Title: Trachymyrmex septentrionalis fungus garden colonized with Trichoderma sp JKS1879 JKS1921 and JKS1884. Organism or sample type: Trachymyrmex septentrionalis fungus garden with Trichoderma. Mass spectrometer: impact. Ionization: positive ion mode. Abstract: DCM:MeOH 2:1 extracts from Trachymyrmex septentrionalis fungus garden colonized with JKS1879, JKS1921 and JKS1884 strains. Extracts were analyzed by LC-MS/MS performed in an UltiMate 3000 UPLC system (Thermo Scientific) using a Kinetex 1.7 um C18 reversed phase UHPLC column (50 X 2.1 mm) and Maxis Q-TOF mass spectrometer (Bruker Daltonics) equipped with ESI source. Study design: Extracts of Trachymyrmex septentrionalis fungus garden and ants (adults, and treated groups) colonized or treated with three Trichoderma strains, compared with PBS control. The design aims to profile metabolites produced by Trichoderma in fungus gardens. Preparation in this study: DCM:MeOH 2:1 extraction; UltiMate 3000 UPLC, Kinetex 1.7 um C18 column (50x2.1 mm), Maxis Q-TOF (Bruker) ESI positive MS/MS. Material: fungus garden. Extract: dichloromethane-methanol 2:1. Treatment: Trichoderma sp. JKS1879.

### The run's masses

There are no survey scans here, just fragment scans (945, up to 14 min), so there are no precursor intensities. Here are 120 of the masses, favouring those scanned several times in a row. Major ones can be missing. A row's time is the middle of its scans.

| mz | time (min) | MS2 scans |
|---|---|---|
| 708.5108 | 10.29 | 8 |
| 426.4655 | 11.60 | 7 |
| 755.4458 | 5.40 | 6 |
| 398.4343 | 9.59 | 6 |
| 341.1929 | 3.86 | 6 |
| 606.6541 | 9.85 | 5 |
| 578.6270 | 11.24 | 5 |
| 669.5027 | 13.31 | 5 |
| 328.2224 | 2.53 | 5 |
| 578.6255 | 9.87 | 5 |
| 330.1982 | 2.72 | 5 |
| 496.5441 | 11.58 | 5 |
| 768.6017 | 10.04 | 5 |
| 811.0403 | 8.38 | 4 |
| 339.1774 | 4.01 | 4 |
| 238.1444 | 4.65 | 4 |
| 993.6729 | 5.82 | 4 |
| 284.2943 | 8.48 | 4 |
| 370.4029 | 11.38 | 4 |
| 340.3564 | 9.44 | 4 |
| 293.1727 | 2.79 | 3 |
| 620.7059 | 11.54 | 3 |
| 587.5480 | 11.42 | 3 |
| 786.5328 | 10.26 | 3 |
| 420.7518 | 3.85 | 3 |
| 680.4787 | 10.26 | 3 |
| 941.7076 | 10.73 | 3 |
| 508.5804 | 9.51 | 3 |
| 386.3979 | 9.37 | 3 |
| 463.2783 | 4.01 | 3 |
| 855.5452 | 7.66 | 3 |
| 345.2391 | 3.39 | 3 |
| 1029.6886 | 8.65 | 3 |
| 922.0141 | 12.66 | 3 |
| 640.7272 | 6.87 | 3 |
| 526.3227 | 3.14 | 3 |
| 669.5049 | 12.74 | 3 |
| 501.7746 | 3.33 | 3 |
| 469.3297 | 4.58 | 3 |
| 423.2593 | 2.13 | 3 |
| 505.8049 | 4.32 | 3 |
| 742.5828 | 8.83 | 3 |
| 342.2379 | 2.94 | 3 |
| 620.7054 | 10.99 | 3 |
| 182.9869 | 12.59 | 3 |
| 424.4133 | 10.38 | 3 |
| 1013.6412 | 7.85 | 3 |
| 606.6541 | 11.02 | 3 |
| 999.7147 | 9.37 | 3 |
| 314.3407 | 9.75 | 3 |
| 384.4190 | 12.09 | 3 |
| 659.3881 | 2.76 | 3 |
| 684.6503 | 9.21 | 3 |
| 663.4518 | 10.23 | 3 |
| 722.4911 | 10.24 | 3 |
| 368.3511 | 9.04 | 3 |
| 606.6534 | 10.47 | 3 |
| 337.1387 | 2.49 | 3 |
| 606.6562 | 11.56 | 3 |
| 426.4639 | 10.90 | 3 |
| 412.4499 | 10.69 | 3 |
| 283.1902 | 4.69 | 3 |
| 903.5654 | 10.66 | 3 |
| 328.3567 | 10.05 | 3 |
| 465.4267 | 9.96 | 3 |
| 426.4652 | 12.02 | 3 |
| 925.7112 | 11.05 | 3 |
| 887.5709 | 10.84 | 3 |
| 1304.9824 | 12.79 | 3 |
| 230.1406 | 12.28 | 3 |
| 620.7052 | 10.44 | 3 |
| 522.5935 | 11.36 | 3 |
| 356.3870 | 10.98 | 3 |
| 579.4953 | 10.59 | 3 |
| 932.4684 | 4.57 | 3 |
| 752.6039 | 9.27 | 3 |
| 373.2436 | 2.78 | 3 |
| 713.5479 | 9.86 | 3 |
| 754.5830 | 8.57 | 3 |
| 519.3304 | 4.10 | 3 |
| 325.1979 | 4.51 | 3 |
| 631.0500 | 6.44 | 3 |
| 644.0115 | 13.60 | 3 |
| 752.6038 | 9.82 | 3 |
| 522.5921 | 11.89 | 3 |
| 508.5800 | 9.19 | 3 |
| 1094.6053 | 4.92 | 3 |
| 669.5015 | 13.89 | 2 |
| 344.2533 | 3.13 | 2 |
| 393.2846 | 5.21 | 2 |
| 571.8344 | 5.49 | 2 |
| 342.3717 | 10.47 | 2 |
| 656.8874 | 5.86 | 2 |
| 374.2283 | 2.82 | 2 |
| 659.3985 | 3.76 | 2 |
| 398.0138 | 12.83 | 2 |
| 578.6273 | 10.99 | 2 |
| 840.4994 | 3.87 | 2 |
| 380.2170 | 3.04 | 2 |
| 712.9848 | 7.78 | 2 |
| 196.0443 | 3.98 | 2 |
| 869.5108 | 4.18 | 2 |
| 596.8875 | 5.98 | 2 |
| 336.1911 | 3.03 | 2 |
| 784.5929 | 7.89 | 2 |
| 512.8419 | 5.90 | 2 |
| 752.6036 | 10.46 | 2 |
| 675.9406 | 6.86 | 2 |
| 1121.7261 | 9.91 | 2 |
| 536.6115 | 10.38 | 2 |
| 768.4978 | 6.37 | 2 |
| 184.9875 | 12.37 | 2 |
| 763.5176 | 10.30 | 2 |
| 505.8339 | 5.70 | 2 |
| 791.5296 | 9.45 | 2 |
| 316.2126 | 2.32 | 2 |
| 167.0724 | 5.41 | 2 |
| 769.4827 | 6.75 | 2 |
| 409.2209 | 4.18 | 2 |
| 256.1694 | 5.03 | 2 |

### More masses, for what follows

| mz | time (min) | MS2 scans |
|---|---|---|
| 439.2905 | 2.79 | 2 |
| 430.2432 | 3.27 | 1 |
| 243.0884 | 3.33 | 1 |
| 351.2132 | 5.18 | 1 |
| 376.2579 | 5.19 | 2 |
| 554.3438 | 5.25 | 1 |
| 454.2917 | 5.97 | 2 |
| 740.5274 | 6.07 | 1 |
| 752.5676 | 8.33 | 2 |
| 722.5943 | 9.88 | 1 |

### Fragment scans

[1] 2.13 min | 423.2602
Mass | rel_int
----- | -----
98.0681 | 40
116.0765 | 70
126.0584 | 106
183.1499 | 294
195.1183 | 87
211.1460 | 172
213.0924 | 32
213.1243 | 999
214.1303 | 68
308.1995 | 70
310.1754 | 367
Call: C21H35N4O5+; most likely C21H34N4O5 as [M+H]+. No structure assigned. (p = 0.97). Class: Polypeptides.
Peak formulas, by exact mass:
  310.1754 C15H24N3O4+
  308.1995 C16H26N3O3+
  213.1243 C10H17N2O3+
  211.1460 C11H19N2O2+
  195.1183 C15H15+
  183.1499 C10H19N2O+
Chance of each structure for C21H34N4O5 [M+H]+:
  CC(C)CC(N)C(=O)N1CCCC1C(=O)N1CCCC1C(=O)N1CCCC1C(=O)O (in silico) (10%)
  CCC(C)C(N)C(=O)N1CCCC1C(=O)N1CCCC1C(=O)N1CCCC1C(=O)O (in silico) (9%)
  other (81%)

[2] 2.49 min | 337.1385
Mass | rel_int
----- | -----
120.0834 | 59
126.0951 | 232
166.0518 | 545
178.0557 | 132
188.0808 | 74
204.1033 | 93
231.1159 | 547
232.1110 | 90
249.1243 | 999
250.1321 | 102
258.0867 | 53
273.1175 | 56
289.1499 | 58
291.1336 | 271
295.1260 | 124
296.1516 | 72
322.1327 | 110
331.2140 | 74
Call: C16H21N2O6+; most likely C16H20N2O6 as [M+H]+. No structure assigned. (p = 0.83). Class: Carboxylic acids and derivatives.
Peak formulas, by exact mass:
  291.1336 C15H19N2O4+
  250.1321 C13H18N2O3+•
  249.1243 C13H17N2O3+
  231.1159 C13H15N2O2+
  204.1033 C12H14NO2+
  166.0518 C8H8NO3+

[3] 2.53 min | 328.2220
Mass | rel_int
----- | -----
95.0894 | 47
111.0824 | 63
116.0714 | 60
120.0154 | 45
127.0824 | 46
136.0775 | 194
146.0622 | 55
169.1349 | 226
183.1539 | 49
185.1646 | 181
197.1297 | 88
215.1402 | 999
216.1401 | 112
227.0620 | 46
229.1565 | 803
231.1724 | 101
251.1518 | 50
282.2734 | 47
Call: C16H30N3O4+; most likely C16H29N3O4 as [M+H]+. No structure assigned. (p = 0.99).
Peak formulas, by exact mass:
  231.1724 C11H23N2O3+
  229.1565 C11H21N2O3+
  216.1401 C14H18NO+
  215.1402 C10H19N2O3+
  197.1297 C10H17N2O2+
  185.1646 C10H21N2O+
  169.1349 C9H17N2O+
  136.0775 C8H10NO+
  116.0714 C5H10NO2+

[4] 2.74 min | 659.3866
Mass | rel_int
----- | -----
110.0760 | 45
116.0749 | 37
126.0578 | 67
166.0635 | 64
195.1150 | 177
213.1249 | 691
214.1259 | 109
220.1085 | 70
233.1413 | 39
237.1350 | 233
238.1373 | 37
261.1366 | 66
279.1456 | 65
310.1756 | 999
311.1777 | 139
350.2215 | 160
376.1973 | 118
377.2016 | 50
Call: [M+H]+ of C32H50N8O7; a weak lead is CC(C)CC(NC(=O)C(Cc1cnc[nH]1)NC(=O)C(N)C(C)C)C(=O)N1CCCC1C(=O)N1CCCC1C(=O)N1CCCC1C(=O)O or something close to it. (p = 0.52). Class: Polypeptides.
Peak formulas, by exact mass:
  220.1085 C11H14N3O2+
  213.1249 C10H17N2O3+
  195.1150 C10H15N2O2+
Chance of each structure for C32H50N8O7 [M+H]+:
  CC(C)CC(NC(=O)C(Cc1cnc[nH]1)NC(=O)C(N)C(C)C)C(=O)N1CCCC1C(=O)N1CCCC1C(=O)N1CCCC1C(=O)O (34%)
  CCC(C)C(NC(=O)C(Cc1cnc[nH]1)NC(=O)C(N)C(C)C)C(=O)N1CCCC1C(=O)N1CCCC1C(=O)N1CCCC1C(=O)O (in silico) (5%)
  other (61%)

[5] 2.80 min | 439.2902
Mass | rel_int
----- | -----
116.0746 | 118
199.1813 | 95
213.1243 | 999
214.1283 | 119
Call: [M+H]+ of C22H38N4O5; a weak lead is CCC(C)C(N)C(=O)NC(CC(C)C)C(=O)N1CCCC1C(=O)N1CCCC1C(=O)O or something close to it. (p = 0.51). Class: Polypeptides.
Peak formulas, by exact mass:
  213.1243 C10H17N2O3+
  199.1813 C11H23N2O+
Chance of each structure for C22H38N4O5 [M+H]+:
  CCC(C)C(N)C(=O)NC(CC(C)C)C(=O)N1CCCC1C(=O)N1CCCC1C(=O)O (15%)
  CCC(C)C(NC(=O)C(N)CC(C)C)C(=O)N1CCCC1C(=O)N1CCCC1C(=O)O (in silico) (6%)
  CC(C)CC(N)C(=O)NC(CC(C)C)C(=O)N1CCCC1C(=O)N1CCCC1C(=O)O (in silico) (5%)
  CCC(C)C(N)C(=O)NC(C(=O)N1CCCC1C(=O)N1CCCC1C(=O)O)C(C)CC (in silico) (4%)
  other (70%)

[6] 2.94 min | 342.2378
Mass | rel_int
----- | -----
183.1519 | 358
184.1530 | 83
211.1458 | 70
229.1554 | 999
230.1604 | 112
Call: [M+H]+ of C17H31N3O4: diprotin A, CCC(C)C(N)C(=O)N1CCCC1C(=O)NC(C(=O)O)C(C)CC, or an isomer much like it. (p = 0.92).
Peak formulas, by exact mass:
  229.1554 C11H21N2O3+
  211.1458 C11H19N2O2+
Chance of each structure for C17H31N3O4 [M+H]+:
  diprotin A, CCC(C)C(N)C(=O)N1CCCC1C(=O)NC(C(=O)O)C(C)CC (39%)
  Ile-Pro-Leu, CCC(C)C(N)C(=O)N1CCCC1C(=O)NC(CC(C)C)C(=O)O (6%)
  Leu-Pro-Ile, CCC(C)C(NC(=O)C1CCCN1C(=O)C(N)CC(C)C)C(=O)O (5%)
  other (50%)

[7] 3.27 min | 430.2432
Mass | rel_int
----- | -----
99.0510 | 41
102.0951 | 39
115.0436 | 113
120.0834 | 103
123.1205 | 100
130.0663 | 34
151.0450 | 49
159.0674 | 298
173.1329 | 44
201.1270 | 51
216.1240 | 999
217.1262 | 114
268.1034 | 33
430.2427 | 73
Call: [M+H]+ of C21H35NO8; best candidate, uncertain: COC(=O)CCC(=O)OCCN1C(C)(C)CC(OC(=O)CCC(=O)OC)CC1(C)C. A better scan would help confirm this. (p = 0.60).
Peak formulas, by exact mass:
  430.2427 C21H36NO8+ precursor
  216.1240 C10H18NO4+
  201.1270 C14H17O+
  173.1329 C13H17+
Chance of each structure for C21H35NO8 [M+H]+:
  COC(=O)CCC(=O)OCCN1C(C)(C)CC(OC(=O)CCC(=O)OC)CC1(C)C (60%)
  other (40%)

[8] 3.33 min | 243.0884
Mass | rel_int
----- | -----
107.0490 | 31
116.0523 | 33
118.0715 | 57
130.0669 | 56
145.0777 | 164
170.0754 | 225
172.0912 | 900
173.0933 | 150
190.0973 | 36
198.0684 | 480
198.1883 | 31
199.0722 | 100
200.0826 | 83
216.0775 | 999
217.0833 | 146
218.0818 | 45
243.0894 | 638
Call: lumichrome, C12H10N4O2, [M+H]+, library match (level 2). SMILES n1c2cc(C)c(C)cc2nc2c(O)nc(O)nc12. Belongs to Pteridines and derivatives.
Peak formulas, by exact mass:
  243.0894 C12H11N4O2+ precursor
  216.0775 C11H10N3O2+
  200.0826 C11H10N3O+
  198.0684 C11H8N3O+
  145.0777 C9H9N2+
  130.0669 C9H8N+

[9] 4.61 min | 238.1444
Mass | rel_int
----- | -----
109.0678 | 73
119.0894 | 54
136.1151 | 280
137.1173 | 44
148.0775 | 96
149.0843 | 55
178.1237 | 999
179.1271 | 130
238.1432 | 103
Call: C13H20NO3+; most likely C13H19NO3 as [M+H]+. No structure assigned. A better scan would help confirm this. (p = 0.82).
Peak formulas, by exact mass:
  238.1432 C13H20NO3+ precursor
  178.1237 C11H16NO+
  148.0775 C9H10NO+

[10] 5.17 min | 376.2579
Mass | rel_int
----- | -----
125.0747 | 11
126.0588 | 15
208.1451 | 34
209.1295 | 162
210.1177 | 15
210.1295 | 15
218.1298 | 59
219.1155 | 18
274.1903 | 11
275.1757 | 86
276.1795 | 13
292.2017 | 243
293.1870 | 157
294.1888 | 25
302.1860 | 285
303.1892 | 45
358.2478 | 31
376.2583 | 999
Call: Likely CC(C)(C)C(=O)Nc1cc(NC(=O)C(C)(C)C)cc(NC(=O)C(C)(C)C)c1 (C21H33N3O3, [M+H]+). (p = 0.71). Class: Benzene and substituted derivatives.
Peak formulas, by exact mass:
  376.2583 C21H34N3O3+ precursor
  302.1860 C17H24N3O2+
  293.1870 C16H25N2O3+
  292.2017 C16H26N3O2+ (*Nc1cc(NC(=O)C(C)(C)C)cc(NC(=O)C(C)(C)C)c1)
  275.1757 C16H23N2O2+ (*c1cc(NC(=O)C(C)(C)C)cc(NC(=O)C(C)(C)C)c1)
  219.1155 C12H15N2O2+
  218.1298 C12H16N3O+
  209.1295 C11H17N2O2+
  208.1451 C11H18N3O+
Chance of each structure for C21H33N3O3 [M+H]+:
  CC(C)(C)C(=O)Nc1cc(NC(=O)C(C)(C)C)cc(NC(=O)C(C)(C)C)c1 (71%)
  other (29%)

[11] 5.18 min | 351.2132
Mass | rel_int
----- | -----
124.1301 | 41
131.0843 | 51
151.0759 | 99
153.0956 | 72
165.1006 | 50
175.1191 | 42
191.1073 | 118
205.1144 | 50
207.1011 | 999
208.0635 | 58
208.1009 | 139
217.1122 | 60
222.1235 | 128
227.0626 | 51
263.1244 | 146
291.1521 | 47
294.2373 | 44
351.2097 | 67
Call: Tentatively the lipid FA 18:2;O3 (C18H32O5, [M+Na]+). A better scan would help confirm this. (p = 0.64).
Peak formulas, by exact mass:
  207.1011 C10H16NaO3+
  191.1073 C12H15O2+
  151.0759 C9H11O2+

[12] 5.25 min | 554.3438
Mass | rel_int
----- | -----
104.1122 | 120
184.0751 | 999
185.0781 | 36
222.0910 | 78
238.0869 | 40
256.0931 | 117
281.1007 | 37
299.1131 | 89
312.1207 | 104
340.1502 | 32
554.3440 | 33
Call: Tentatively the lipid PC 18:0;O (C26H52NO9P, [M+H]+). A better scan would help confirm this. (p = 0.63).
Peak formulas, by exact mass:
  554.3440 C26H53NO9P+ precursor
  312.1207 C11H23NO7P+
  184.0751 C5H15NO4P+

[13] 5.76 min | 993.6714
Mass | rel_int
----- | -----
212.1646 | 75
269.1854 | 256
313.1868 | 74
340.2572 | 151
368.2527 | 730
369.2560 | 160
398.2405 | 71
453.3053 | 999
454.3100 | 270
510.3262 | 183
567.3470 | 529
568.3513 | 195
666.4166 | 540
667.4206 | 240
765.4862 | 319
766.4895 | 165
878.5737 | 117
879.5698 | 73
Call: C49H89N10O11+; most likely C49H88N10O11 as [M+H]+. No structure assigned. (p = 0.78).
Peak formulas, by exact mass:
  666.4166 C27H56N9O10+

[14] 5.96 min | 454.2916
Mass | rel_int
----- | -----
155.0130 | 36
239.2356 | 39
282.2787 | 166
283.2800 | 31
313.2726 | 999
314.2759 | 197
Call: Lipid: LPE 16:0 (C21H44NO7P, [M+H]+).
Peak formulas, by exact mass:
  282.2787 C18H36NO+

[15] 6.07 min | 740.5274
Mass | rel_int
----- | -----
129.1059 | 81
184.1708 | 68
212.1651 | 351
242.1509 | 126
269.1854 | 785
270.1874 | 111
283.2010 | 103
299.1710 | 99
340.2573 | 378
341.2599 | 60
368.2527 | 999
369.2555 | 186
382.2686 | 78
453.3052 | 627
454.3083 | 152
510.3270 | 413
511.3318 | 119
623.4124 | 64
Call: [M+H]+ of C37H69N7O8; a weak lead is Hypocrin NPDG A, CCCCCCCC(=O)NC(C)(C)C(=O)NCC(=O)NC(C(=O)NC(C)(C)C(=O)NCC(=O)NC(C(=O)NC(CO)CC(C)C)C(C)CC)C(C)C or something close to it. (p = 0.52). Class: Polypeptides.
Peak formulas, by exact mass:
  623.4124 C31H55N6O7+
  510.3270 C20H44N7O8+
  453.3052 C18H41N6O7+
  382.2686 C15H36N5O6+
  368.2527 C14H34N5O6+
  340.2573 C13H34N5O5+
  242.1509 C11H20N3O3+
  212.1651 C12H22NO2+
  184.1708 C11H22NO+
Chance of each structure for C37H69N7O8 [M+H]+:
  Hypocrin NPDG A, CCCCCCCC(=O)NC(C)(C)C(=O)NCC(=O)NC(C(=O)NC(C)(C)C(=O)NCC(=O)NC(C(=O)NC(CO)CC(C)C)C(C)CC)C(C)C (33%)
  other (67%)

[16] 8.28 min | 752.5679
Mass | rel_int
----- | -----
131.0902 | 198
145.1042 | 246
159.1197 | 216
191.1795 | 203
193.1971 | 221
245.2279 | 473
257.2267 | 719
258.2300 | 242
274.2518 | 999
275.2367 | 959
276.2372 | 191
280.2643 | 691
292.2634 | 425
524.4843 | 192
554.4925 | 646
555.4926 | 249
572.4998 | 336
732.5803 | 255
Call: Likely the lipid HexCer 37:4;O3 (C43H77NO9, [M+H]+). (p = 0.77).
Peak formulas, by exact mass:
  555.4926 C41H63+
  524.4843 C36H62NO+
  292.2634 C19H34NO+
  280.2643 C18H34NO+
  275.2367 C19H31O+
  257.2267 C19H29+
  245.2279 C18H29+
  193.1971 C14H25+
  191.1795 C14H23+

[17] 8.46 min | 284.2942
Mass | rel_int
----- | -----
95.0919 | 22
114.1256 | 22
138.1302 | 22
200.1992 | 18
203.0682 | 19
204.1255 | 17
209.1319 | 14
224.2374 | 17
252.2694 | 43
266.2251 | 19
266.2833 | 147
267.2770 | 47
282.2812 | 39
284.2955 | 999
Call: C18H38NO+; most likely C18H37NO as [M+H]+. No structure assigned.

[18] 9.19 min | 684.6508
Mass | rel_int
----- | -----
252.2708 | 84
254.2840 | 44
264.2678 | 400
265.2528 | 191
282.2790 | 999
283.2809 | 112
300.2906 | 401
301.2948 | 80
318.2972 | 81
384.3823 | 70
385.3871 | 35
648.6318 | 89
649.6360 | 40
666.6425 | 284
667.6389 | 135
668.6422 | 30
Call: Tentatively the lipid Cer 42:0;O4 (C42H85NO5, [M+H]+). (p = 0.53).
Peak formulas, by exact mass:
  666.6425 C42H84NO4+
  648.6318 C42H82NO3+
  300.2906 C18H38NO2+
  282.2790 C18H36NO+
  265.2528 C18H33O+
  254.2840 C17H36N+
  252.2708 C17H34N+

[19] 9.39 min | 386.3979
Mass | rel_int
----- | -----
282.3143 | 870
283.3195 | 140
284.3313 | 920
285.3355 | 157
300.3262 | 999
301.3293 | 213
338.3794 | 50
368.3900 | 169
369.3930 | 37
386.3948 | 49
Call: C24H52NO2+; most likely C24H51NO2 as [M+H]+. No structure assigned. (p = 0.72).
Peak formulas, by exact mass:
  368.3900 C24H50NO+
  338.3794 C23H48N+
  300.3262 C19H42NO+
  284.3313 C19H42N+

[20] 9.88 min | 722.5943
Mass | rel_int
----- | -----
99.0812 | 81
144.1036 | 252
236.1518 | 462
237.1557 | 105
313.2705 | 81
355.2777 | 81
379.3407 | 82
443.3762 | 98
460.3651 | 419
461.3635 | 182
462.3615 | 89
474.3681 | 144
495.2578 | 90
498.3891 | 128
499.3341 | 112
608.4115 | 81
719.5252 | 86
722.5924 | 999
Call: [M+H]+ of DGTS 33:2, C43H79NO7 (rule-based lipid annotation).
Peak formulas, by exact mass:
  722.5924 C43H80NO7+ precursor
  462.3615 C28H48NO4+
  461.3635 C29H49O4+
  460.3651 C25H50NO6+
  443.3762 C26H51O5+
  379.3407 C28H43+
  236.1518 C10H22NO5+
  144.1036 C7H14NO2+
  99.0812 C6H11O+

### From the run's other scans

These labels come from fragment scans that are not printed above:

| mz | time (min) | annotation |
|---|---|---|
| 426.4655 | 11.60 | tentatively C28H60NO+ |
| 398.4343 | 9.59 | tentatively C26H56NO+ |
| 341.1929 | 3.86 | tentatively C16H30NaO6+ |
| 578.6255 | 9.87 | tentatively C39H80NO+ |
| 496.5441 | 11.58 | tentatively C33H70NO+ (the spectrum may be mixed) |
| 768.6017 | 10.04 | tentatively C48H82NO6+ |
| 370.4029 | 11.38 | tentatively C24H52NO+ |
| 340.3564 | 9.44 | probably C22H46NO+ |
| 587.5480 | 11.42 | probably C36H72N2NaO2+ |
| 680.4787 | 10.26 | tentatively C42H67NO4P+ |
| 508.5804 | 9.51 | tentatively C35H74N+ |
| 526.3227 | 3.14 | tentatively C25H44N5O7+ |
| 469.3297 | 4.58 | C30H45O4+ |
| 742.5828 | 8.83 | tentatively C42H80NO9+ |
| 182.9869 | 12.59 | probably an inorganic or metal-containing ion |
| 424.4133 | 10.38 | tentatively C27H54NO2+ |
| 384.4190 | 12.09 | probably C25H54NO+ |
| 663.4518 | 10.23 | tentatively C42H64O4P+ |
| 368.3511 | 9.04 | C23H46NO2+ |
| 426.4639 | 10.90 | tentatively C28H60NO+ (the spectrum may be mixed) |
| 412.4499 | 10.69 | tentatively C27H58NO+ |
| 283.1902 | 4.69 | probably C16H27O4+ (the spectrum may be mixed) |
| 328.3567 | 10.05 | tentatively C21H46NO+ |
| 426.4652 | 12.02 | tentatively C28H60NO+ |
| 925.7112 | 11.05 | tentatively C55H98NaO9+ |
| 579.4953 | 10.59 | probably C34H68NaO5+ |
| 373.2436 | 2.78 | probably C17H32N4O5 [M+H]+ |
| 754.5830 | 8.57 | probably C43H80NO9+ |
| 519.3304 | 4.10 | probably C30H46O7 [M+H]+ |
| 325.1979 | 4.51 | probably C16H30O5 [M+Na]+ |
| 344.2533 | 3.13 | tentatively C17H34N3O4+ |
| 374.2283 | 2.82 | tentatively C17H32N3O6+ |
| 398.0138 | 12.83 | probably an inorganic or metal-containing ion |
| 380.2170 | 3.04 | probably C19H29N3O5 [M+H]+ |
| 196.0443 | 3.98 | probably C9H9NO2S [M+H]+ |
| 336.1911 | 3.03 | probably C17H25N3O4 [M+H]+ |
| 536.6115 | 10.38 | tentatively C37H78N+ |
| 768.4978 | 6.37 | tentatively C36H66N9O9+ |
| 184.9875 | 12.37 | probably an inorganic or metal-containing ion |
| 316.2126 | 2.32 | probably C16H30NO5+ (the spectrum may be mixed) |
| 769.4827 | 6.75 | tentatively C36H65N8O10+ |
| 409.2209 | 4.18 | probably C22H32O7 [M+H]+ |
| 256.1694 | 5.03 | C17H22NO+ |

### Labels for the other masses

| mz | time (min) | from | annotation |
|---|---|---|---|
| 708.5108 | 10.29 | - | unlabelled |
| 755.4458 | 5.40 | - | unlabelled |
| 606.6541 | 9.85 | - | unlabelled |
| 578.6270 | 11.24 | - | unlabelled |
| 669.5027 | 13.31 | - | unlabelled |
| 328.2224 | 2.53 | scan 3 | probably C16H29N3O4 [M+H]+ |
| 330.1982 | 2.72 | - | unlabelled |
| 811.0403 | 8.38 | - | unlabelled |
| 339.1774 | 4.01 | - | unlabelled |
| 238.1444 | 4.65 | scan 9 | probably C13H19NO3 [M+H]+ |
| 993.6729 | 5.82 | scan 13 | probably C49H88N10O11 [M+H]+ |
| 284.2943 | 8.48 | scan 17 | probably C18H37NO [M+H]+ |
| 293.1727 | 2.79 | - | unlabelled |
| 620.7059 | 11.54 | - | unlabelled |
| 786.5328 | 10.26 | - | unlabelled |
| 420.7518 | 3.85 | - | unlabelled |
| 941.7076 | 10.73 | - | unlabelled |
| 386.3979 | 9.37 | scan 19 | probably C24H51NO2 [M+H]+ |
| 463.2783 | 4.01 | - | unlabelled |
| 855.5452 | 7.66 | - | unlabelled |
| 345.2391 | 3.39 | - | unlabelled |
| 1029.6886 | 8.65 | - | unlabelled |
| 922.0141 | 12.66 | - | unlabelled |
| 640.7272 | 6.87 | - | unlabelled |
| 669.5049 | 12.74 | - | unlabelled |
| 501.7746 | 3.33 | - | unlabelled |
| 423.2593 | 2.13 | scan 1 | probably C21H34N4O5 [M+H]+ |
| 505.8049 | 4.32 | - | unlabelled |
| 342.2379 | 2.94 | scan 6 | diprotin A or an isomer, C17H31N3O4 [M+H]+ |
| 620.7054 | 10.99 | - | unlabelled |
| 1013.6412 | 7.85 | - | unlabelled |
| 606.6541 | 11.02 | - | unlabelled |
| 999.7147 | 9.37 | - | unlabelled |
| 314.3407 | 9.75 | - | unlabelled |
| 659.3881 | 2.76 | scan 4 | tentatively CC(C)CC(NC(=O)C(Cc1cnc[nH]1)NC(=O)C(N)C(C)C)C(=O)N1CCCC1C(=O)N1CCCC1C(=O)N1CCCC1C(=O)O or an isomer, C32H50N8O7 [M+H]+ |
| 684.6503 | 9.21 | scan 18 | tentatively Cer 42:0;O4, C42H85NO5 [M+H]+ |
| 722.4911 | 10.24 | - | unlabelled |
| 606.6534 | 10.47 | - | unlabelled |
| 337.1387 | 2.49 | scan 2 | probably C16H20N2O6 [M+H]+ |
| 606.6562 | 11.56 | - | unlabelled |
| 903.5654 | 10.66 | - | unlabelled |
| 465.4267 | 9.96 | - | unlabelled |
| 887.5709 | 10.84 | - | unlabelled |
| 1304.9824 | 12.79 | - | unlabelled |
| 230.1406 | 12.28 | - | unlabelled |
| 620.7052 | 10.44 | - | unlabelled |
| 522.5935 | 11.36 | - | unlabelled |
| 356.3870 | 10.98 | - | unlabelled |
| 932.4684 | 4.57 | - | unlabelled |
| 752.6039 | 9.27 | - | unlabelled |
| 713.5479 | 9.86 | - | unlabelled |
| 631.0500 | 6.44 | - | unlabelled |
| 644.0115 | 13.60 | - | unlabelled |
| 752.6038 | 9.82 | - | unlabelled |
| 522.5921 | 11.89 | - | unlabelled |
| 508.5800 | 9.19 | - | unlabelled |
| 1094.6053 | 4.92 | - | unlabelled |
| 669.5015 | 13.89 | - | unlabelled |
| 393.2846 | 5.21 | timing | probably [M+NH4]+ of the molecule that gives 376.2579 (C21H33N3O3), usually a lab contaminant |
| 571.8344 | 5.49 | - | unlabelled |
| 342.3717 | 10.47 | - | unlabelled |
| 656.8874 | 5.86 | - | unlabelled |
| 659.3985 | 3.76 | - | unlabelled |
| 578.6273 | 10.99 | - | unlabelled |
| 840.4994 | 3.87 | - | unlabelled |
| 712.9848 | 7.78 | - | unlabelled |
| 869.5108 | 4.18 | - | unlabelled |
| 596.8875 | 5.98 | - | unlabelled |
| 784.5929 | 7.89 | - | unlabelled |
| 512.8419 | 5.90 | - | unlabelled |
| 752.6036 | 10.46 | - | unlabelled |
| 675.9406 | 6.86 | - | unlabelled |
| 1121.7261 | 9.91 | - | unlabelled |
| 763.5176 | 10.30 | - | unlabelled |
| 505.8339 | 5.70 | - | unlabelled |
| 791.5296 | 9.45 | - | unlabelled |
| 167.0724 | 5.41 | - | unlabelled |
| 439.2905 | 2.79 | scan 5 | tentatively CCC(C)C(N)C(=O)NC(CC(C)C)C(=O)N1CCCC1C(=O)N1CCCC1C(=O)O or an isomer, C22H38N4O5 [M+H]+ |
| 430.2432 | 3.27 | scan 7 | tentatively COC(=O)CCC(=O)OCCN1C(C)(C)CC(OC(=O)CCC(=O)OC)CC1(C)C, C21H35NO8 [M+H]+, usually a lab contaminant |
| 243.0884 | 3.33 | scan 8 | putatively lumichrome, C12H10N4O2 [M+H]+ |
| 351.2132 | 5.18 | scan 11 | tentatively FA 18:2;O3, C18H32O5 [M+Na]+ |
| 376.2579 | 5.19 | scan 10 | likely CC(C)(C)C(=O)Nc1cc(NC(=O)C(C)(C)C)cc(NC(=O)C(C)(C)C)c1, C21H33N3O3 [M+H]+, usually a lab contaminant |
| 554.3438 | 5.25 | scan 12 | tentatively PC 18:0;O, C26H52NO9P [M+H]+ |
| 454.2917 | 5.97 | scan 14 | LPE 16:0, C21H44NO7P [M+H]+ |
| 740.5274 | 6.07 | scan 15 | tentatively Hypocrin NPDG A or an isomer, C37H69N7O8 [M+H]+ |
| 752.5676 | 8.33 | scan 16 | likely HexCer 37:4;O3, C43H77NO9 [M+H]+ |
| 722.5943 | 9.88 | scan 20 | DGTS 33:2, C43H79NO7 [M+H]+ |

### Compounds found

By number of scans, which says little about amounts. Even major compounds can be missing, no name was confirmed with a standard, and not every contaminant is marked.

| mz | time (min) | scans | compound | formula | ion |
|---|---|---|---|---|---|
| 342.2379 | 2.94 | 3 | diprotin A or an isomer | C17H31N3O4 | [M+H]+ |
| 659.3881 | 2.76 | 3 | tentatively CC(C)CC(NC(=O)C(Cc1cnc[nH]1)NC(=O)C(N)C(C)C)C(=O)N1CCCC1C(=O)N1CCCC1C(=O)N1CCCC1C(=O)O or an isomer | C32H50N8O7 | [M+H]+ |
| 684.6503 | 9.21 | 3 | tentatively Cer 42:0;O4 | C42H85NO5 | [M+H]+ |
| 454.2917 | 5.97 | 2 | LPE 16:0 | C21H44NO7P | [M+H]+ |
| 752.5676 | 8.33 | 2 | likely HexCer 37:4;O3 | C43H77NO9 | [M+H]+ |
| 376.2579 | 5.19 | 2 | likely CC(C)(C)C(=O)Nc1cc(NC(=O)C(C)(C)C)cc(NC(=O)C(C)(C)C)c1, usually a lab contaminant | C21H33N3O3 | [M+H]+ |
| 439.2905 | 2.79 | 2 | tentatively CCC(C)C(N)C(=O)NC(CC(C)C)C(=O)N1CCCC1C(=O)N1CCCC1C(=O)O or an isomer | C22H38N4O5 | [M+H]+ |
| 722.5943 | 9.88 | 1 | DGTS 33:2 | C43H79NO7 | [M+H]+ |
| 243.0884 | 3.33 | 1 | putatively lumichrome | C12H10N4O2 | [M+H]+ |
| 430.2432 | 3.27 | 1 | tentatively COC(=O)CCC(=O)OCCN1C(C)(C)CC(OC(=O)CCC(=O)OC)CC1(C)C, usually a lab contaminant | C21H35NO8 | [M+H]+ |
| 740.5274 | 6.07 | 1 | tentatively Hypocrin NPDG A or an isomer | C37H69N7O8 | [M+H]+ |
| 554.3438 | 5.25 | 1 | tentatively PC 18:0;O | C26H52NO9P | [M+H]+ |
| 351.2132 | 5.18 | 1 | tentatively FA 18:2;O3 | C18H32O5 | [M+Na]+ |